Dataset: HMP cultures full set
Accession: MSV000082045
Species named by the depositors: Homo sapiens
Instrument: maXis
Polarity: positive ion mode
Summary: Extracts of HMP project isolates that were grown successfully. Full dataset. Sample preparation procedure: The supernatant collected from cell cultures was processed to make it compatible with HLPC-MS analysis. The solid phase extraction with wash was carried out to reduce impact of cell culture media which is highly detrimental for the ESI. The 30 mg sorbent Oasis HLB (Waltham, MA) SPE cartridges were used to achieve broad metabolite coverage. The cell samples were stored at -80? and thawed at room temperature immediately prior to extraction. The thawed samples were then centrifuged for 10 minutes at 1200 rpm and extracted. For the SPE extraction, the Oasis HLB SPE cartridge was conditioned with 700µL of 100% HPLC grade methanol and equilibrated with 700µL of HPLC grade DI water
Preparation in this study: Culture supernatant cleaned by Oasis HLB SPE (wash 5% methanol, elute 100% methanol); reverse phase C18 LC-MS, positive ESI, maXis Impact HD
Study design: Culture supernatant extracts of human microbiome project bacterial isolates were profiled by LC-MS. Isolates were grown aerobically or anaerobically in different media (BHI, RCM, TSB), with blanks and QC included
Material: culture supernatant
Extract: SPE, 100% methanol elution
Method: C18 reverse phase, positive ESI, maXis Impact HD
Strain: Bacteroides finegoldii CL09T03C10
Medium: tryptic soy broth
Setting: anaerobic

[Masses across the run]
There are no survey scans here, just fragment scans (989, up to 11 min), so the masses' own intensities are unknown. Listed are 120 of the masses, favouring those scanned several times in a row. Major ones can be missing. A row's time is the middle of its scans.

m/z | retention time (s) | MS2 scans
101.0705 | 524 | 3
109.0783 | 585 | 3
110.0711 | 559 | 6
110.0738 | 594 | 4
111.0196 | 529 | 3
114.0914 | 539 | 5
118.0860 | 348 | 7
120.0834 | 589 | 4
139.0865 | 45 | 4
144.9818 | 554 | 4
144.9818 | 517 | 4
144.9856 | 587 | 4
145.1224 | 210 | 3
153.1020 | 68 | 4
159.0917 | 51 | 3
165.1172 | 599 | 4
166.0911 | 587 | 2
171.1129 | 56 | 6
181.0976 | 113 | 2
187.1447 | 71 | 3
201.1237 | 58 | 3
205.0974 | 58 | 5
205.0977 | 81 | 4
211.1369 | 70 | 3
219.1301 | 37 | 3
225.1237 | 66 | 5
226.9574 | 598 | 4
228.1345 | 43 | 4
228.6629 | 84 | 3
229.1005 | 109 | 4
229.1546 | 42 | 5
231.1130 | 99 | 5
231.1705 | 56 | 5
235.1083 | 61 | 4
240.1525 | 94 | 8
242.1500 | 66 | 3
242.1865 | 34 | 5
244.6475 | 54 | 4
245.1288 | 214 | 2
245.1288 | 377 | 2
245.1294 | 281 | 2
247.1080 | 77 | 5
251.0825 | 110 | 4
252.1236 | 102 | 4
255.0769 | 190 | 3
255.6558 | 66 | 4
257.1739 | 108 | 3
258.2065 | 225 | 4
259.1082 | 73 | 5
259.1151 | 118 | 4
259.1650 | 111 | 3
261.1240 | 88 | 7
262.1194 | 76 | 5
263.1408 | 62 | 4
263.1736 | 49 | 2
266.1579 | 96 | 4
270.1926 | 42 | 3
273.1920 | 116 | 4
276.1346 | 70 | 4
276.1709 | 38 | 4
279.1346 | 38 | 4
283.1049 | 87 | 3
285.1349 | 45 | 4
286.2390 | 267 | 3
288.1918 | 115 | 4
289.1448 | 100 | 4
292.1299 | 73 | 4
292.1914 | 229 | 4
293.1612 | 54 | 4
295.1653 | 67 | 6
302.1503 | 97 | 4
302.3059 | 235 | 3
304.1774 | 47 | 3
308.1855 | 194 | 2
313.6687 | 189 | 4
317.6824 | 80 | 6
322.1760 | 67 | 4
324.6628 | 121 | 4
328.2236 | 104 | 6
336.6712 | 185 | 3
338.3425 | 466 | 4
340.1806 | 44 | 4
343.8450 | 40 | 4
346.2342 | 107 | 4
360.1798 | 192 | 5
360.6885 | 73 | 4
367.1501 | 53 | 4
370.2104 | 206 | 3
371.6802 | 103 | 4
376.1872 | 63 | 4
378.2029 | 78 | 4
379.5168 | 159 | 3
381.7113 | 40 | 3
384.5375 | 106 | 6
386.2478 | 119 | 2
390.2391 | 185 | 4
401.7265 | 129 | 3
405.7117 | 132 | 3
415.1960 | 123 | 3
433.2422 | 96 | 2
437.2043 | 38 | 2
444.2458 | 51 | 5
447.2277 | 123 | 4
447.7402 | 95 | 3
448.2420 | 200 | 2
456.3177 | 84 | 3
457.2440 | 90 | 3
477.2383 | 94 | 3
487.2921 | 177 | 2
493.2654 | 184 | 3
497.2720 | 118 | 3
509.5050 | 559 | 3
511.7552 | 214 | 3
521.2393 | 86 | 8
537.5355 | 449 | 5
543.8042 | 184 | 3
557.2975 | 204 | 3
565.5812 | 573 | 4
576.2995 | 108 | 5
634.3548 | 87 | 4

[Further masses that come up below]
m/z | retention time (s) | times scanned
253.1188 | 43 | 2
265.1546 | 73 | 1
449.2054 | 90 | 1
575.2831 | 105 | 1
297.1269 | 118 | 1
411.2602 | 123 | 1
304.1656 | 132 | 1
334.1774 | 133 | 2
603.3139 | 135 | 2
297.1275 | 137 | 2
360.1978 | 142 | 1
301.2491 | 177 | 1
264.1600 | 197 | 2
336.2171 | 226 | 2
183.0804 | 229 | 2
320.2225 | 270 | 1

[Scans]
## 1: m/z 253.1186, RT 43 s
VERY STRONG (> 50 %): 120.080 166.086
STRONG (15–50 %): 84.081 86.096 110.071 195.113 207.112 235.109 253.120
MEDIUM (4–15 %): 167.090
Fragments: 207.112 C11H15N2O2+, 195.113 C10H15N2O2+, 166.086 C9H12NO2+, 86.096 C5H12N+. [M+H]+ of C12H16N2O4; a weak lead is Ser-phe, NC(CO)C(=O)NC(Cc1ccccc1)C(=O)O or something close to it. Confidence 0.61. Likely class: Carboxylic acids and derivatives.

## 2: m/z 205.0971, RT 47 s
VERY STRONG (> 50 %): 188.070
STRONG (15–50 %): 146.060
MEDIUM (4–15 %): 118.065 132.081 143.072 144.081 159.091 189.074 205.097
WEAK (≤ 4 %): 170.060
Tryptophan, C11H12N2O2, [M+H]+, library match (level 2). SMILES c12ccccc1c(CC(N)C(=O)O)c[nH]2 Ambiguous: O=C(O)CNCc1c[nH]c2ccccc12 fits too. (Indoles and derivatives)

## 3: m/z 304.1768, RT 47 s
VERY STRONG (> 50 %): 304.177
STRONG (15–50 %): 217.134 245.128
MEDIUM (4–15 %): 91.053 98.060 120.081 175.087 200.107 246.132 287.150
Fragments: 245.128 C14H17N2O2+, 217.134 C13H17N2O+. Likely N=C(N)NCCCC1NC(=O)C(Cc2ccccc2)NC1=O or a close isomer (C15H21N5O2, [M+H]+). Confidence 0.77. Likely class: Carboxylic acids and derivatives.

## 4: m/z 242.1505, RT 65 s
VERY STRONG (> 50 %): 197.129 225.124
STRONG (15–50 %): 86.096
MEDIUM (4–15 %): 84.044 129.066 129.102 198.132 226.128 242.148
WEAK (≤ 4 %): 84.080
Peaks explained: 225.124 C11H17N2O3+, 197.129 C10H17N2O2+. [M+H]+ of C11H19N3O3; a weak lead is CC(C)CC1NC(=O)C(CCC(N)=O)NC1=O or something close to it. Confidence 0.63. Likely class: Carboxylic acids and derivatives.

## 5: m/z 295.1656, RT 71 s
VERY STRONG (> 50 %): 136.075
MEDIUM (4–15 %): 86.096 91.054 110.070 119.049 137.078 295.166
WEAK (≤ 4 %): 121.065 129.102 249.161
Fragments: 136.075 C8H10NO+, 119.049 C8H7O+, 91.054 C7H7+, 86.096 C5H12N+. [M+H]+ of C15H22N2O4: H-Tyr-Leu-OH, CC(C)CC(NC(=O)C(N)Cc1ccc(O)cc1)C(=O)O, or an isomer much like it. Confidence 0.91. Likely class: Carboxylic acids and derivatives.
Ranked candidates for C15H22N2O4 [M+H]+:
  H-Tyr-Leu-OH, CC(C)CC(NC(=O)C(N)Cc1ccc(O)cc1)C(=O)O: 0.39
  H-Tyr-Ile-OH, CCC(C)C(NC(=O)C(N)Cc1ccc(O)cc1)C(=O)O: 0.09
  none of these: 0.52

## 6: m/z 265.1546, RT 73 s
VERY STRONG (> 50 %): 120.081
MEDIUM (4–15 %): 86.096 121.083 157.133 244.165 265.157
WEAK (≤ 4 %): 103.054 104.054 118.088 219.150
Fragment formulas: 219.150 C13H19N2O+, 103.054 C8H7+, 86.096 C5H12N+. Level 2: Phenylalanylvaline | C14H20N2O3 | [M+H]+ | CC(C)C(NC(=O)C(N)Cc1ccccc1)C(=O)O Regioisomers cannot be ruled out by MS2.

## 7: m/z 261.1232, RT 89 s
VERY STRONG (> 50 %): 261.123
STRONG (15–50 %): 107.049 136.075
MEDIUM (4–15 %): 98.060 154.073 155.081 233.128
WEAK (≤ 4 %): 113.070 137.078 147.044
cyclo(tyrosyl-prolyl), C14H16N2O3, [M+H]+, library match (level 2). SMILES O=C1C(Cc2ccc(O)cc2)N=C(O)C2CCCN12

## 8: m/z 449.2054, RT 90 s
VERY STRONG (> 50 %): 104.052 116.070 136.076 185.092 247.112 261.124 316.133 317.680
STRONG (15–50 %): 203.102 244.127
[M+H]+ of C18H32N4O7S; a weak lead is CSCCC(NC(=O)C(NC(=O)C(N)C(C)O)C(C)O)C(=O)N1CCCC1C(=O)O or something close to it. A better scan would help confirm this. Confidence 0.50.
Ranked candidates for C18H32N4O7S [M+H]+:
  CSCCC(NC(=O)C(NC(=O)C(N)C(C)O)C(C)O)C(=O)N1CCCC1C(=O)O: 0.21
  none of these: 0.79

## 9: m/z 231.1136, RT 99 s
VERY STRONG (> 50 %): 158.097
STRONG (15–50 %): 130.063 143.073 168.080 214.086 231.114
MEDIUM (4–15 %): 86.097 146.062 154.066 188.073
Assigned product ions: 214.086 C13H12NO2+, 168.080 C12H10N+, 158.097 C11H12N+. Level 3: C13H14N2O2 | [M+H]+ | Tetrahydroharman-3-carboxylic acid or isomer | CC1NC(C(=O)O)Cc2c1[nH]c1ccccc21

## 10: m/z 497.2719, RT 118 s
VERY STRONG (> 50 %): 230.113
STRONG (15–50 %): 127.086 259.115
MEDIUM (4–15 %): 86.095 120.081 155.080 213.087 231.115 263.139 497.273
Fragments: 263.139 C14H19N2O3+, 259.115 C8H15N6O4+, 230.113 C9H16N3O4+, 155.080 C7H11N2O2+, 127.086 C6H11N2O+, 86.095 C5H12N+. [M+H]+ of C22H36N6O7; a weak lead is CCC(C)C(NC(=O)C1CCCN1C(=O)CN)C(=O)N1CCCC1C(=O)NC(CC(N)=O)C(=O)O or something close to it. Confidence 0.52. Likely class: Polypeptides.

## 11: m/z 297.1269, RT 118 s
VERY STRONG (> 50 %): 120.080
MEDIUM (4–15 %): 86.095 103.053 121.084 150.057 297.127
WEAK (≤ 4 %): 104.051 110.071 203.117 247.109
Peaks explained: 203.117 C12H15N2O+, 103.053 C8H7+. Putatively H-Phe-Met-OH (C14H20N2O3S, [M+H]+): CSCCC(NC(=O)C(N)Cc1ccccc1)C(=O)O Isomers are not excluded. Class: Organic acids and derivatives / Carboxylic acids and derivatives.

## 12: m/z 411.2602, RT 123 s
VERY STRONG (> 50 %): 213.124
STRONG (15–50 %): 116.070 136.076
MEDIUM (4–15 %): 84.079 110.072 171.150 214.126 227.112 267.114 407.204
Assigned ions: 213.124 C10H17N2O3+, 171.150 C9H19N2O+, 136.076 C8H10NO+, 116.070 C5H10NO2+. [M+H]+ of C20H34N4O5; a weak lead is CC(C)C(N)C(=O)NC(C(=O)N1CCCC1C(=O)N1CCCC1C(=O)O)C(C)C or something close to it. Confidence 0.61. Likely class: Polypeptides.

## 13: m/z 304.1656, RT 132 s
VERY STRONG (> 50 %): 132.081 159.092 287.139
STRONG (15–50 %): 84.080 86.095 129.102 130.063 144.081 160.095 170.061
Fragments: 287.139 C16H19N2O3+, 159.092 C10H11N2+, 144.081 C10H10N+, 132.081 C9H10N+. [M+H]+ of C16H21N3O3; a weak lead is tryptophylvaline, CC(C)C(NC(=O)C(N)Cc1c[nH]c2ccccc12)C(=O)O or something close to it. Confidence 0.55. Likely class: Carboxylic acids and derivatives.

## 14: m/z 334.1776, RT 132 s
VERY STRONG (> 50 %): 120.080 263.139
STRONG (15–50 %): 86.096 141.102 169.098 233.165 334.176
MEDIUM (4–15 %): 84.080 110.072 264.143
Fragment formulas: 263.139 C14H19N2O3+, 141.102 C7H13N2O+, 86.096 C5H12N+. Likely Ala-Pro-Phe, CC(N)C(=O)N1CCCC1C(=O)NC(Cc1ccccc1)C(=O)O or a close isomer (C17H23N3O4, [M+H]+). Confidence 0.72.

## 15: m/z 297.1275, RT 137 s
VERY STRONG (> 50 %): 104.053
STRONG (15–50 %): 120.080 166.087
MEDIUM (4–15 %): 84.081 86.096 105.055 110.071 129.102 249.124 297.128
Fragment formulas: 166.087 C9H12NO2+, 104.053 C4H10NS+. [M+H]+ of C14H20N2O3S; a weak lead is H-Met-Phe-OH, CSCCC(N)C(=O)NC(Cc1ccccc1)C(=O)O or something close to it. Confidence 0.68.

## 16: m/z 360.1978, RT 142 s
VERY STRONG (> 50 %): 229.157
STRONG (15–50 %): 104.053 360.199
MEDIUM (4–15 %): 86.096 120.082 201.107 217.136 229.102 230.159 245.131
[M+H]+ of C16H29N3O4S; a weak lead is Met-Pro-Ile, CCC(C)C(NC(=O)C1CCCN1C(=O)C(N)CCSC)C(=O)O or something close to it. Confidence 0.52.
Ranked candidates for C16H29N3O4S [M+H]+:
  Met-Pro-Ile, CCC(C)C(NC(=O)C1CCCN1C(=O)C(N)CCSC)C(=O)O: 0.22
  Met-Pro-Leu, CSCCC(N)C(=O)N1CCCC1C(=O)NC(CC(C)C)C(=O)O: 0.17
  none of these: 0.61

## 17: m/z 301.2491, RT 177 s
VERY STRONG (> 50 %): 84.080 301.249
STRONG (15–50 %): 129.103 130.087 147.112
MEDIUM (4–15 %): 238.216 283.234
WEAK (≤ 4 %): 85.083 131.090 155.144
Peaks explained: 147.112 C6H15N2O2+, 130.087 C6H12NO2+, 129.103 C6H13N2O+, 84.080 C5H10N+. [M+H]+ of C16H32N2O3; best candidate, uncertain: Lys-C10:0, CCCCCCCCCC(=O)NC(CCCCN)C(=O)O. Confidence 0.64.
Ranked candidates for C16H32N2O3 [M+H]+:
  Lys-C10:0, CCCCCCCCCC(=O)NC(CCCCN)C(=O)O: 0.64
  none of these: 0.36

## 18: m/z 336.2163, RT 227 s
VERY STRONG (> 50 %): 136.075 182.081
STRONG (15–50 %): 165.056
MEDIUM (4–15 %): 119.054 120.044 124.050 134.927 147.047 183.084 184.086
Likely C10:0 N-Acyl Tyrosine, CCCCCCCCCC(=O)NC(Cc1ccc(O)cc1)C(=O)O or a close isomer (C19H29NO4, [M+H]+). A better scan would help confirm this. Confidence 0.70.
Ranked candidates for C19H29NO4 [M+H]+:
  C10:0 N-Acyl Tyrosine, CCCCCCCCCC(=O)NC(Cc1ccc(O)cc1)C(=O)O: 0.38
  none of these: 0.62

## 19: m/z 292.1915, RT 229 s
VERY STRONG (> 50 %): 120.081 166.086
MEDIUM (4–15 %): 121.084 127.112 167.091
Fragments: 166.086 C9H12NO2+, 127.112 C8H15O+. C17H25NO3, seen as [M+H]+. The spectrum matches Phe-C8:0, CCCCCCCC(=O)NC(Cc1ccccc1)C(=O)O (MSI level 2).

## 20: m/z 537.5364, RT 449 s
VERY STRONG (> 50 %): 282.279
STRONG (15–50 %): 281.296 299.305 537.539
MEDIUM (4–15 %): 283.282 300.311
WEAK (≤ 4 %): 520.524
Fragments: 299.305 C18H39N2O+, 282.279 C18H36NO+, 281.296 C18H37N2+. [M+H]+ of C34H68N2O2; a weak lead is N-[2-(hexadecanoylamino)ethyl]hexadecanamide, CCCCCCCCCCCCCCCC(=O)NCCNC(=O)CCCCCCCCCCCCCCC or something close to it. Confidence 0.68.

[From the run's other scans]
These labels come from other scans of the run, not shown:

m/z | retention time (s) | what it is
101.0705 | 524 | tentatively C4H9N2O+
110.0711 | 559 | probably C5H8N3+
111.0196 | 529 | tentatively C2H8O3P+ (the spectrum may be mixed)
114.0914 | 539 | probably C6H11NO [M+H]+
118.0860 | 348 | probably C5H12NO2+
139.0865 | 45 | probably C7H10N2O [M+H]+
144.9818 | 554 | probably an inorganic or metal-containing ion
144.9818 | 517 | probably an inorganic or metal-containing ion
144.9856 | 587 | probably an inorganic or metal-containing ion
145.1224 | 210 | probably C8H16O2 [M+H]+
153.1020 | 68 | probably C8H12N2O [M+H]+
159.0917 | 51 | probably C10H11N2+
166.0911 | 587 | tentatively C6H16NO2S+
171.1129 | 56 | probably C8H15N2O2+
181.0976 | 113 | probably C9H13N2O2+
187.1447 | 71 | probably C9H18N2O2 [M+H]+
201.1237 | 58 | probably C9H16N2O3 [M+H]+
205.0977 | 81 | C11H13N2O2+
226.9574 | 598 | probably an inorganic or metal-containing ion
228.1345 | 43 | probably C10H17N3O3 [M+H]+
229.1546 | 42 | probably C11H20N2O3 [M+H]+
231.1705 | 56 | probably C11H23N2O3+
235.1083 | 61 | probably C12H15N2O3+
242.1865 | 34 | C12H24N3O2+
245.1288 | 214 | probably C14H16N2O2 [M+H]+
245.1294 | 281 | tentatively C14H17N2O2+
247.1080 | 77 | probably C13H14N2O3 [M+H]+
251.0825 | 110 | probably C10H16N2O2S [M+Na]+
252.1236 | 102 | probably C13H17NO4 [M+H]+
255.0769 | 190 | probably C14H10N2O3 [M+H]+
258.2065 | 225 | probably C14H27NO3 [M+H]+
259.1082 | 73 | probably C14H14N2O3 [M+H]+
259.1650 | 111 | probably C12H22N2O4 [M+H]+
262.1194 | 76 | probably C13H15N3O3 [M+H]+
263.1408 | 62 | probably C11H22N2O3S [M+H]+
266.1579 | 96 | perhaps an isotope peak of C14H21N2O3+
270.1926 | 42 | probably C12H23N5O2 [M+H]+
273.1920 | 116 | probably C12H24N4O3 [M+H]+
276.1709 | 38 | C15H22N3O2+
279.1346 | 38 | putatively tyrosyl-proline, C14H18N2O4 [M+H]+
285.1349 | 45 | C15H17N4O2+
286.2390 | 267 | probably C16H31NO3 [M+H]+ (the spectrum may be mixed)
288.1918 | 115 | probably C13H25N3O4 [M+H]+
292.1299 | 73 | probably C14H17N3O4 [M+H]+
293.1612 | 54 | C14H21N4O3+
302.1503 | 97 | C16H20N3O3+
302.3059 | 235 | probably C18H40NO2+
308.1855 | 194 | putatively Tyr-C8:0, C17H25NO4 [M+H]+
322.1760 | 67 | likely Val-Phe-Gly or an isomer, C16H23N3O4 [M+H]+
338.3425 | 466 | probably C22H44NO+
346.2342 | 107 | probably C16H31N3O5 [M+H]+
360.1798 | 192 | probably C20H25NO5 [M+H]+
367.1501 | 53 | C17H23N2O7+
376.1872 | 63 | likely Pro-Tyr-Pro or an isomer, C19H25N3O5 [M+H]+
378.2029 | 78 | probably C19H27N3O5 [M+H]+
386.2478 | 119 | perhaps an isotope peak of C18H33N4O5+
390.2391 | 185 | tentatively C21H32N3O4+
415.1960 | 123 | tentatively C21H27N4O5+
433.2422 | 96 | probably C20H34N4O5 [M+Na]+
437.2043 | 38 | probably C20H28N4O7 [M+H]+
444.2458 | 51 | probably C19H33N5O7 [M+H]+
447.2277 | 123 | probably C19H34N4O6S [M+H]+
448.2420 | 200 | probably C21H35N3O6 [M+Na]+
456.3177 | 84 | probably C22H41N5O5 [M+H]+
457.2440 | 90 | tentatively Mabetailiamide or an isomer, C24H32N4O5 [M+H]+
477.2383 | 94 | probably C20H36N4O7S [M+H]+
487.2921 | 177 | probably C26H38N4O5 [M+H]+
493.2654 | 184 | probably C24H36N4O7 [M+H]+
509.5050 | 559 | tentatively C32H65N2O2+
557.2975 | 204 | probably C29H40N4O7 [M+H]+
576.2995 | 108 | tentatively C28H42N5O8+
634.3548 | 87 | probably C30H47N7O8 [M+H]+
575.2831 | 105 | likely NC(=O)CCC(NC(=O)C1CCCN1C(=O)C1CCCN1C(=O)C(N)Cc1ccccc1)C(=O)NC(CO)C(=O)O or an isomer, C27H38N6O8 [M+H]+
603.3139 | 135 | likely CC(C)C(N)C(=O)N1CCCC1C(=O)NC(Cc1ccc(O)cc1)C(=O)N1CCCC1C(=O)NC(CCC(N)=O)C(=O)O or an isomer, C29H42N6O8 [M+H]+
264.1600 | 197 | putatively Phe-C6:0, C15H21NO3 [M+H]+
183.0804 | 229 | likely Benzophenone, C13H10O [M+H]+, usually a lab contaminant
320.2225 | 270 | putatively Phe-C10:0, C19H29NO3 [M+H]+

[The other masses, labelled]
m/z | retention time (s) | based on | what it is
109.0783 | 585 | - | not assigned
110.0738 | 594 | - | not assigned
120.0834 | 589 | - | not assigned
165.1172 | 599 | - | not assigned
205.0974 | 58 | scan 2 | putatively Tryptophan or an isomer, C11H12N2O2 [M+H]+
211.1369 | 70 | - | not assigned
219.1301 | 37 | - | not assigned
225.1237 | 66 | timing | probably [M+H-NH3]+ of the molecule that gives 242.1500 (tentatively CC(C)CC1NC(=O)C(CCC(N)=O)NC1=O or an isomer)
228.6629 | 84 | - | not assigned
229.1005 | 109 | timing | probably [M+H]+ of the molecule that gives 251.0825 (C10H16N2O2S)
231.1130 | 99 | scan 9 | tentatively Tetrahydroharman-3-carboxylic acid or an isomer, C13H14N2O2 [M+H]+
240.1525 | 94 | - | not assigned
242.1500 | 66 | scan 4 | tentatively CC(C)CC1NC(=O)C(CCC(N)=O)NC1=O or an isomer, C11H19N3O3 [M+H]+
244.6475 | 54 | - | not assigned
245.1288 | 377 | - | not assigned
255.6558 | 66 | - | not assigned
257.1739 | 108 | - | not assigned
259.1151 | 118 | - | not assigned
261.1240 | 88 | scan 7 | putatively cyclo(tyrosyl-prolyl), C14H16N2O3 [M+H]+
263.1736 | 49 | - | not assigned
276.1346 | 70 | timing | probably [M+NH4]+ of the molecule that gives 259.1082 (C14H14N2O3)
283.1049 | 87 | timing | probably [M+Na]+ of the molecule that gives 261.1240 (putatively cyclo(tyrosyl-prolyl))
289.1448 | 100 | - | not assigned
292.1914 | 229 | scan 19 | putatively Phe-C8:0, C17H25NO3 [M+H]+
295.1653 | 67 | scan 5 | H-Tyr-Leu-OH or an isomer, C15H22N2O4 [M+H]+
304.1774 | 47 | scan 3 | likely N=C(N)NCCCC1NC(=O)C(Cc2ccccc2)NC1=O or an isomer, C15H21N5O2 [M+H]+
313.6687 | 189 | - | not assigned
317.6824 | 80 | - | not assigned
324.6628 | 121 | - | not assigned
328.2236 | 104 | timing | probably [M+H-H2O]+ of the molecule that gives 346.2342 (C16H31N3O5)
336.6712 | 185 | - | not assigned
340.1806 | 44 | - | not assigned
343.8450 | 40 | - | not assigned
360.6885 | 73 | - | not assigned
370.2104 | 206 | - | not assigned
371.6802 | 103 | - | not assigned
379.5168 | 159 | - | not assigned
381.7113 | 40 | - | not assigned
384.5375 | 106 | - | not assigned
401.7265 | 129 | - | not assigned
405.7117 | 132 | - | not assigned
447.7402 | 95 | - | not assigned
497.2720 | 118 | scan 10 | tentatively CCC(C)C(NC(=O)C1CCCN1C(=O)CN)C(=O)N1CCCC1C(=O)NC(CC(N)=O)C(=O)O or an isomer, C22H36N6O7 [M+H]+
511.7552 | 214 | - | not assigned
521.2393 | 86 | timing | probably [2M+H]+ of the molecule that gives 261.1240 (putatively cyclo(tyrosyl-prolyl))
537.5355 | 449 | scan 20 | tentatively N-[2-(hexadecanoylamino)ethyl]hexadecanamide or an isomer, C34H68N2O2 [M+H]+, usually a lab contaminant
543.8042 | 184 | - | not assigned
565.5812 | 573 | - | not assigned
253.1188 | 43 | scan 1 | tentatively Ser-phe or an isomer, C12H16N2O4 [M+H]+
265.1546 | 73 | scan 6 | putatively Phenylalanylvaline, C14H20N2O3 [M+H]+
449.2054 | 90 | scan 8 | tentatively CSCCC(NC(=O)C(NC(=O)C(N)C(C)O)C(C)O)C(=O)N1CCCC1C(=O)O or an isomer, C18H32N4O7S [M+H]+
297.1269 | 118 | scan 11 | putatively H-Phe-Met-OH, C14H20N2O3S [M+H]+
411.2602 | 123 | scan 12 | tentatively CC(C)C(N)C(=O)NC(C(=O)N1CCCC1C(=O)N1CCCC1C(=O)O)C(C)C or an isomer, C20H34N4O5 [M+H]+
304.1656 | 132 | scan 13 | tentatively tryptophylvaline or an isomer, C16H21N3O3 [M+H]+
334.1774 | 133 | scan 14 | likely Ala-Pro-Phe or an isomer, C17H23N3O4 [M+H]+
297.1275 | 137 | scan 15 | tentatively H-Met-Phe-OH or an isomer, C14H20N2O3S [M+H]+
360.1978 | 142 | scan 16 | tentatively Met-Pro-Ile or an isomer, C16H29N3O4S [M+H]+
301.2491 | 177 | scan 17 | tentatively Lys-C10:0, C16H32N2O3 [M+H]+
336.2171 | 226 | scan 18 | likely C10:0 N-Acyl Tyrosine or an isomer, C19H29NO4 [M+H]+

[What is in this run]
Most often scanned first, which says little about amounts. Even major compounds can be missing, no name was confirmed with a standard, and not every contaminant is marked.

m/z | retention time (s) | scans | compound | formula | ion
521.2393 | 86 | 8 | putatively cyclo(tyrosyl-prolyl) | C14H16N2O3 | probably [2M+H]+
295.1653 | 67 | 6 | H-Tyr-Leu-OH or an isomer | C15H22N2O4 | [M+H]+
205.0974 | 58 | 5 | putatively Tryptophan or an isomer | C11H12N2O2 | [M+H]+
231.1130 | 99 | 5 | tentatively Tetrahydroharman-3-carboxylic acid or an isomer | C13H14N2O2 | [M+H]+
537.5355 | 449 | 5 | tentatively N-[2-(hexadecanoylamino)ethyl]hexadecanamide or an isomer, usually a lab contaminant | C34H68N2O2 | [M+H]+
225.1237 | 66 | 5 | tentatively CC(C)CC1NC(=O)C(CCC(N)=O)NC1=O or an isomer | C11H19N3O3 | probably [M+H-NH3]+
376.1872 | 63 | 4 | likely Pro-Tyr-Pro or an isomer | C19H25N3O5 | [M+H]+
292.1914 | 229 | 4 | putatively Phe-C8:0 | C17H25NO3 | [M+H]+
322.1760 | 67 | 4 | likely Val-Phe-Gly or an isomer | C16H23N3O4 | [M+H]+
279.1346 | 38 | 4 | putatively tyrosyl-proline | C14H18N2O4 | [M+H]+
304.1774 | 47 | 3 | likely N=C(N)NCCCC1NC(=O)C(Cc2ccccc2)NC1=O or an isomer | C15H21N5O2 | [M+H]+
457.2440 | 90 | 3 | tentatively Mabetailiamide or an isomer | C24H32N4O5 | [M+H]+
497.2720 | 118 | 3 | tentatively CCC(C)C(NC(=O)C1CCCN1C(=O)CN)C(=O)N1CCCC1C(=O)NC(CC(N)=O)C(=O)O or an isomer | C22H36N6O7 | [M+H]+
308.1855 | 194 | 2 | putatively Tyr-C8:0 | C17H25NO4 | [M+H]+
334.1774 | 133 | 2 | likely Ala-Pro-Phe or an isomer | C17H23N3O4 | [M+H]+
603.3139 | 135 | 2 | likely CC(C)C(N)C(=O)N1CCCC1C(=O)NC(Cc1ccc(O)cc1)C(=O)N1CCCC1C(=O)NC(CCC(N)=O)C(=O)O or an isomer | C29H42N6O8 | [M+H]+
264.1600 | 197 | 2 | putatively Phe-C6:0 | C15H21NO3 | [M+H]+
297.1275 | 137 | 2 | tentatively H-Met-Phe-OH or an isomer | C14H20N2O3S | [M+H]+
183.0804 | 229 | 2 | likely Benzophenone, usually a lab contaminant | C13H10O | [M+H]+
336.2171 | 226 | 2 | likely C10:0 N-Acyl Tyrosine or an isomer | C19H29NO4 | [M+H]+
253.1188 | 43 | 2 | tentatively Ser-phe or an isomer | C12H16N2O4 | [M+H]+
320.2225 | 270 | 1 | putatively Phe-C10:0 | C19H29NO3 | [M+H]+
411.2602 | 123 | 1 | tentatively CC(C)C(N)C(=O)NC(C(=O)N1CCCC1C(=O)N1CCCC1C(=O)O)C(C)C or an isomer | C20H34N4O5 | [M+H]+
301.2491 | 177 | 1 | tentatively Lys-C10:0 | C16H32N2O3 | [M+H]+
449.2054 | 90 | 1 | tentatively CSCCC(NC(=O)C(NC(=O)C(N)C(C)O)C(C)O)C(=O)N1CCCC1C(=O)O or an isomer | C18H32N4O7S | [M+H]+
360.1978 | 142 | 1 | tentatively Met-Pro-Ile or an isomer | C16H29N3O4S | [M+H]+
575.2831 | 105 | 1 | likely NC(=O)CCC(NC(=O)C1CCCN1C(=O)C1CCCN1C(=O)C(N)Cc1ccccc1)C(=O)NC(CO)C(=O)O or an isomer | C27H38N6O8 | [M+H]+
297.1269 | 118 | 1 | putatively H-Phe-Met-OH | C14H20N2O3S | [M+H]+
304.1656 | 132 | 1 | tentatively tryptophylvaline or an isomer | C16H21N3O3 | [M+H]+
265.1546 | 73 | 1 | putatively Phenylalanylvaline | C14H20N2O3 | [M+H]+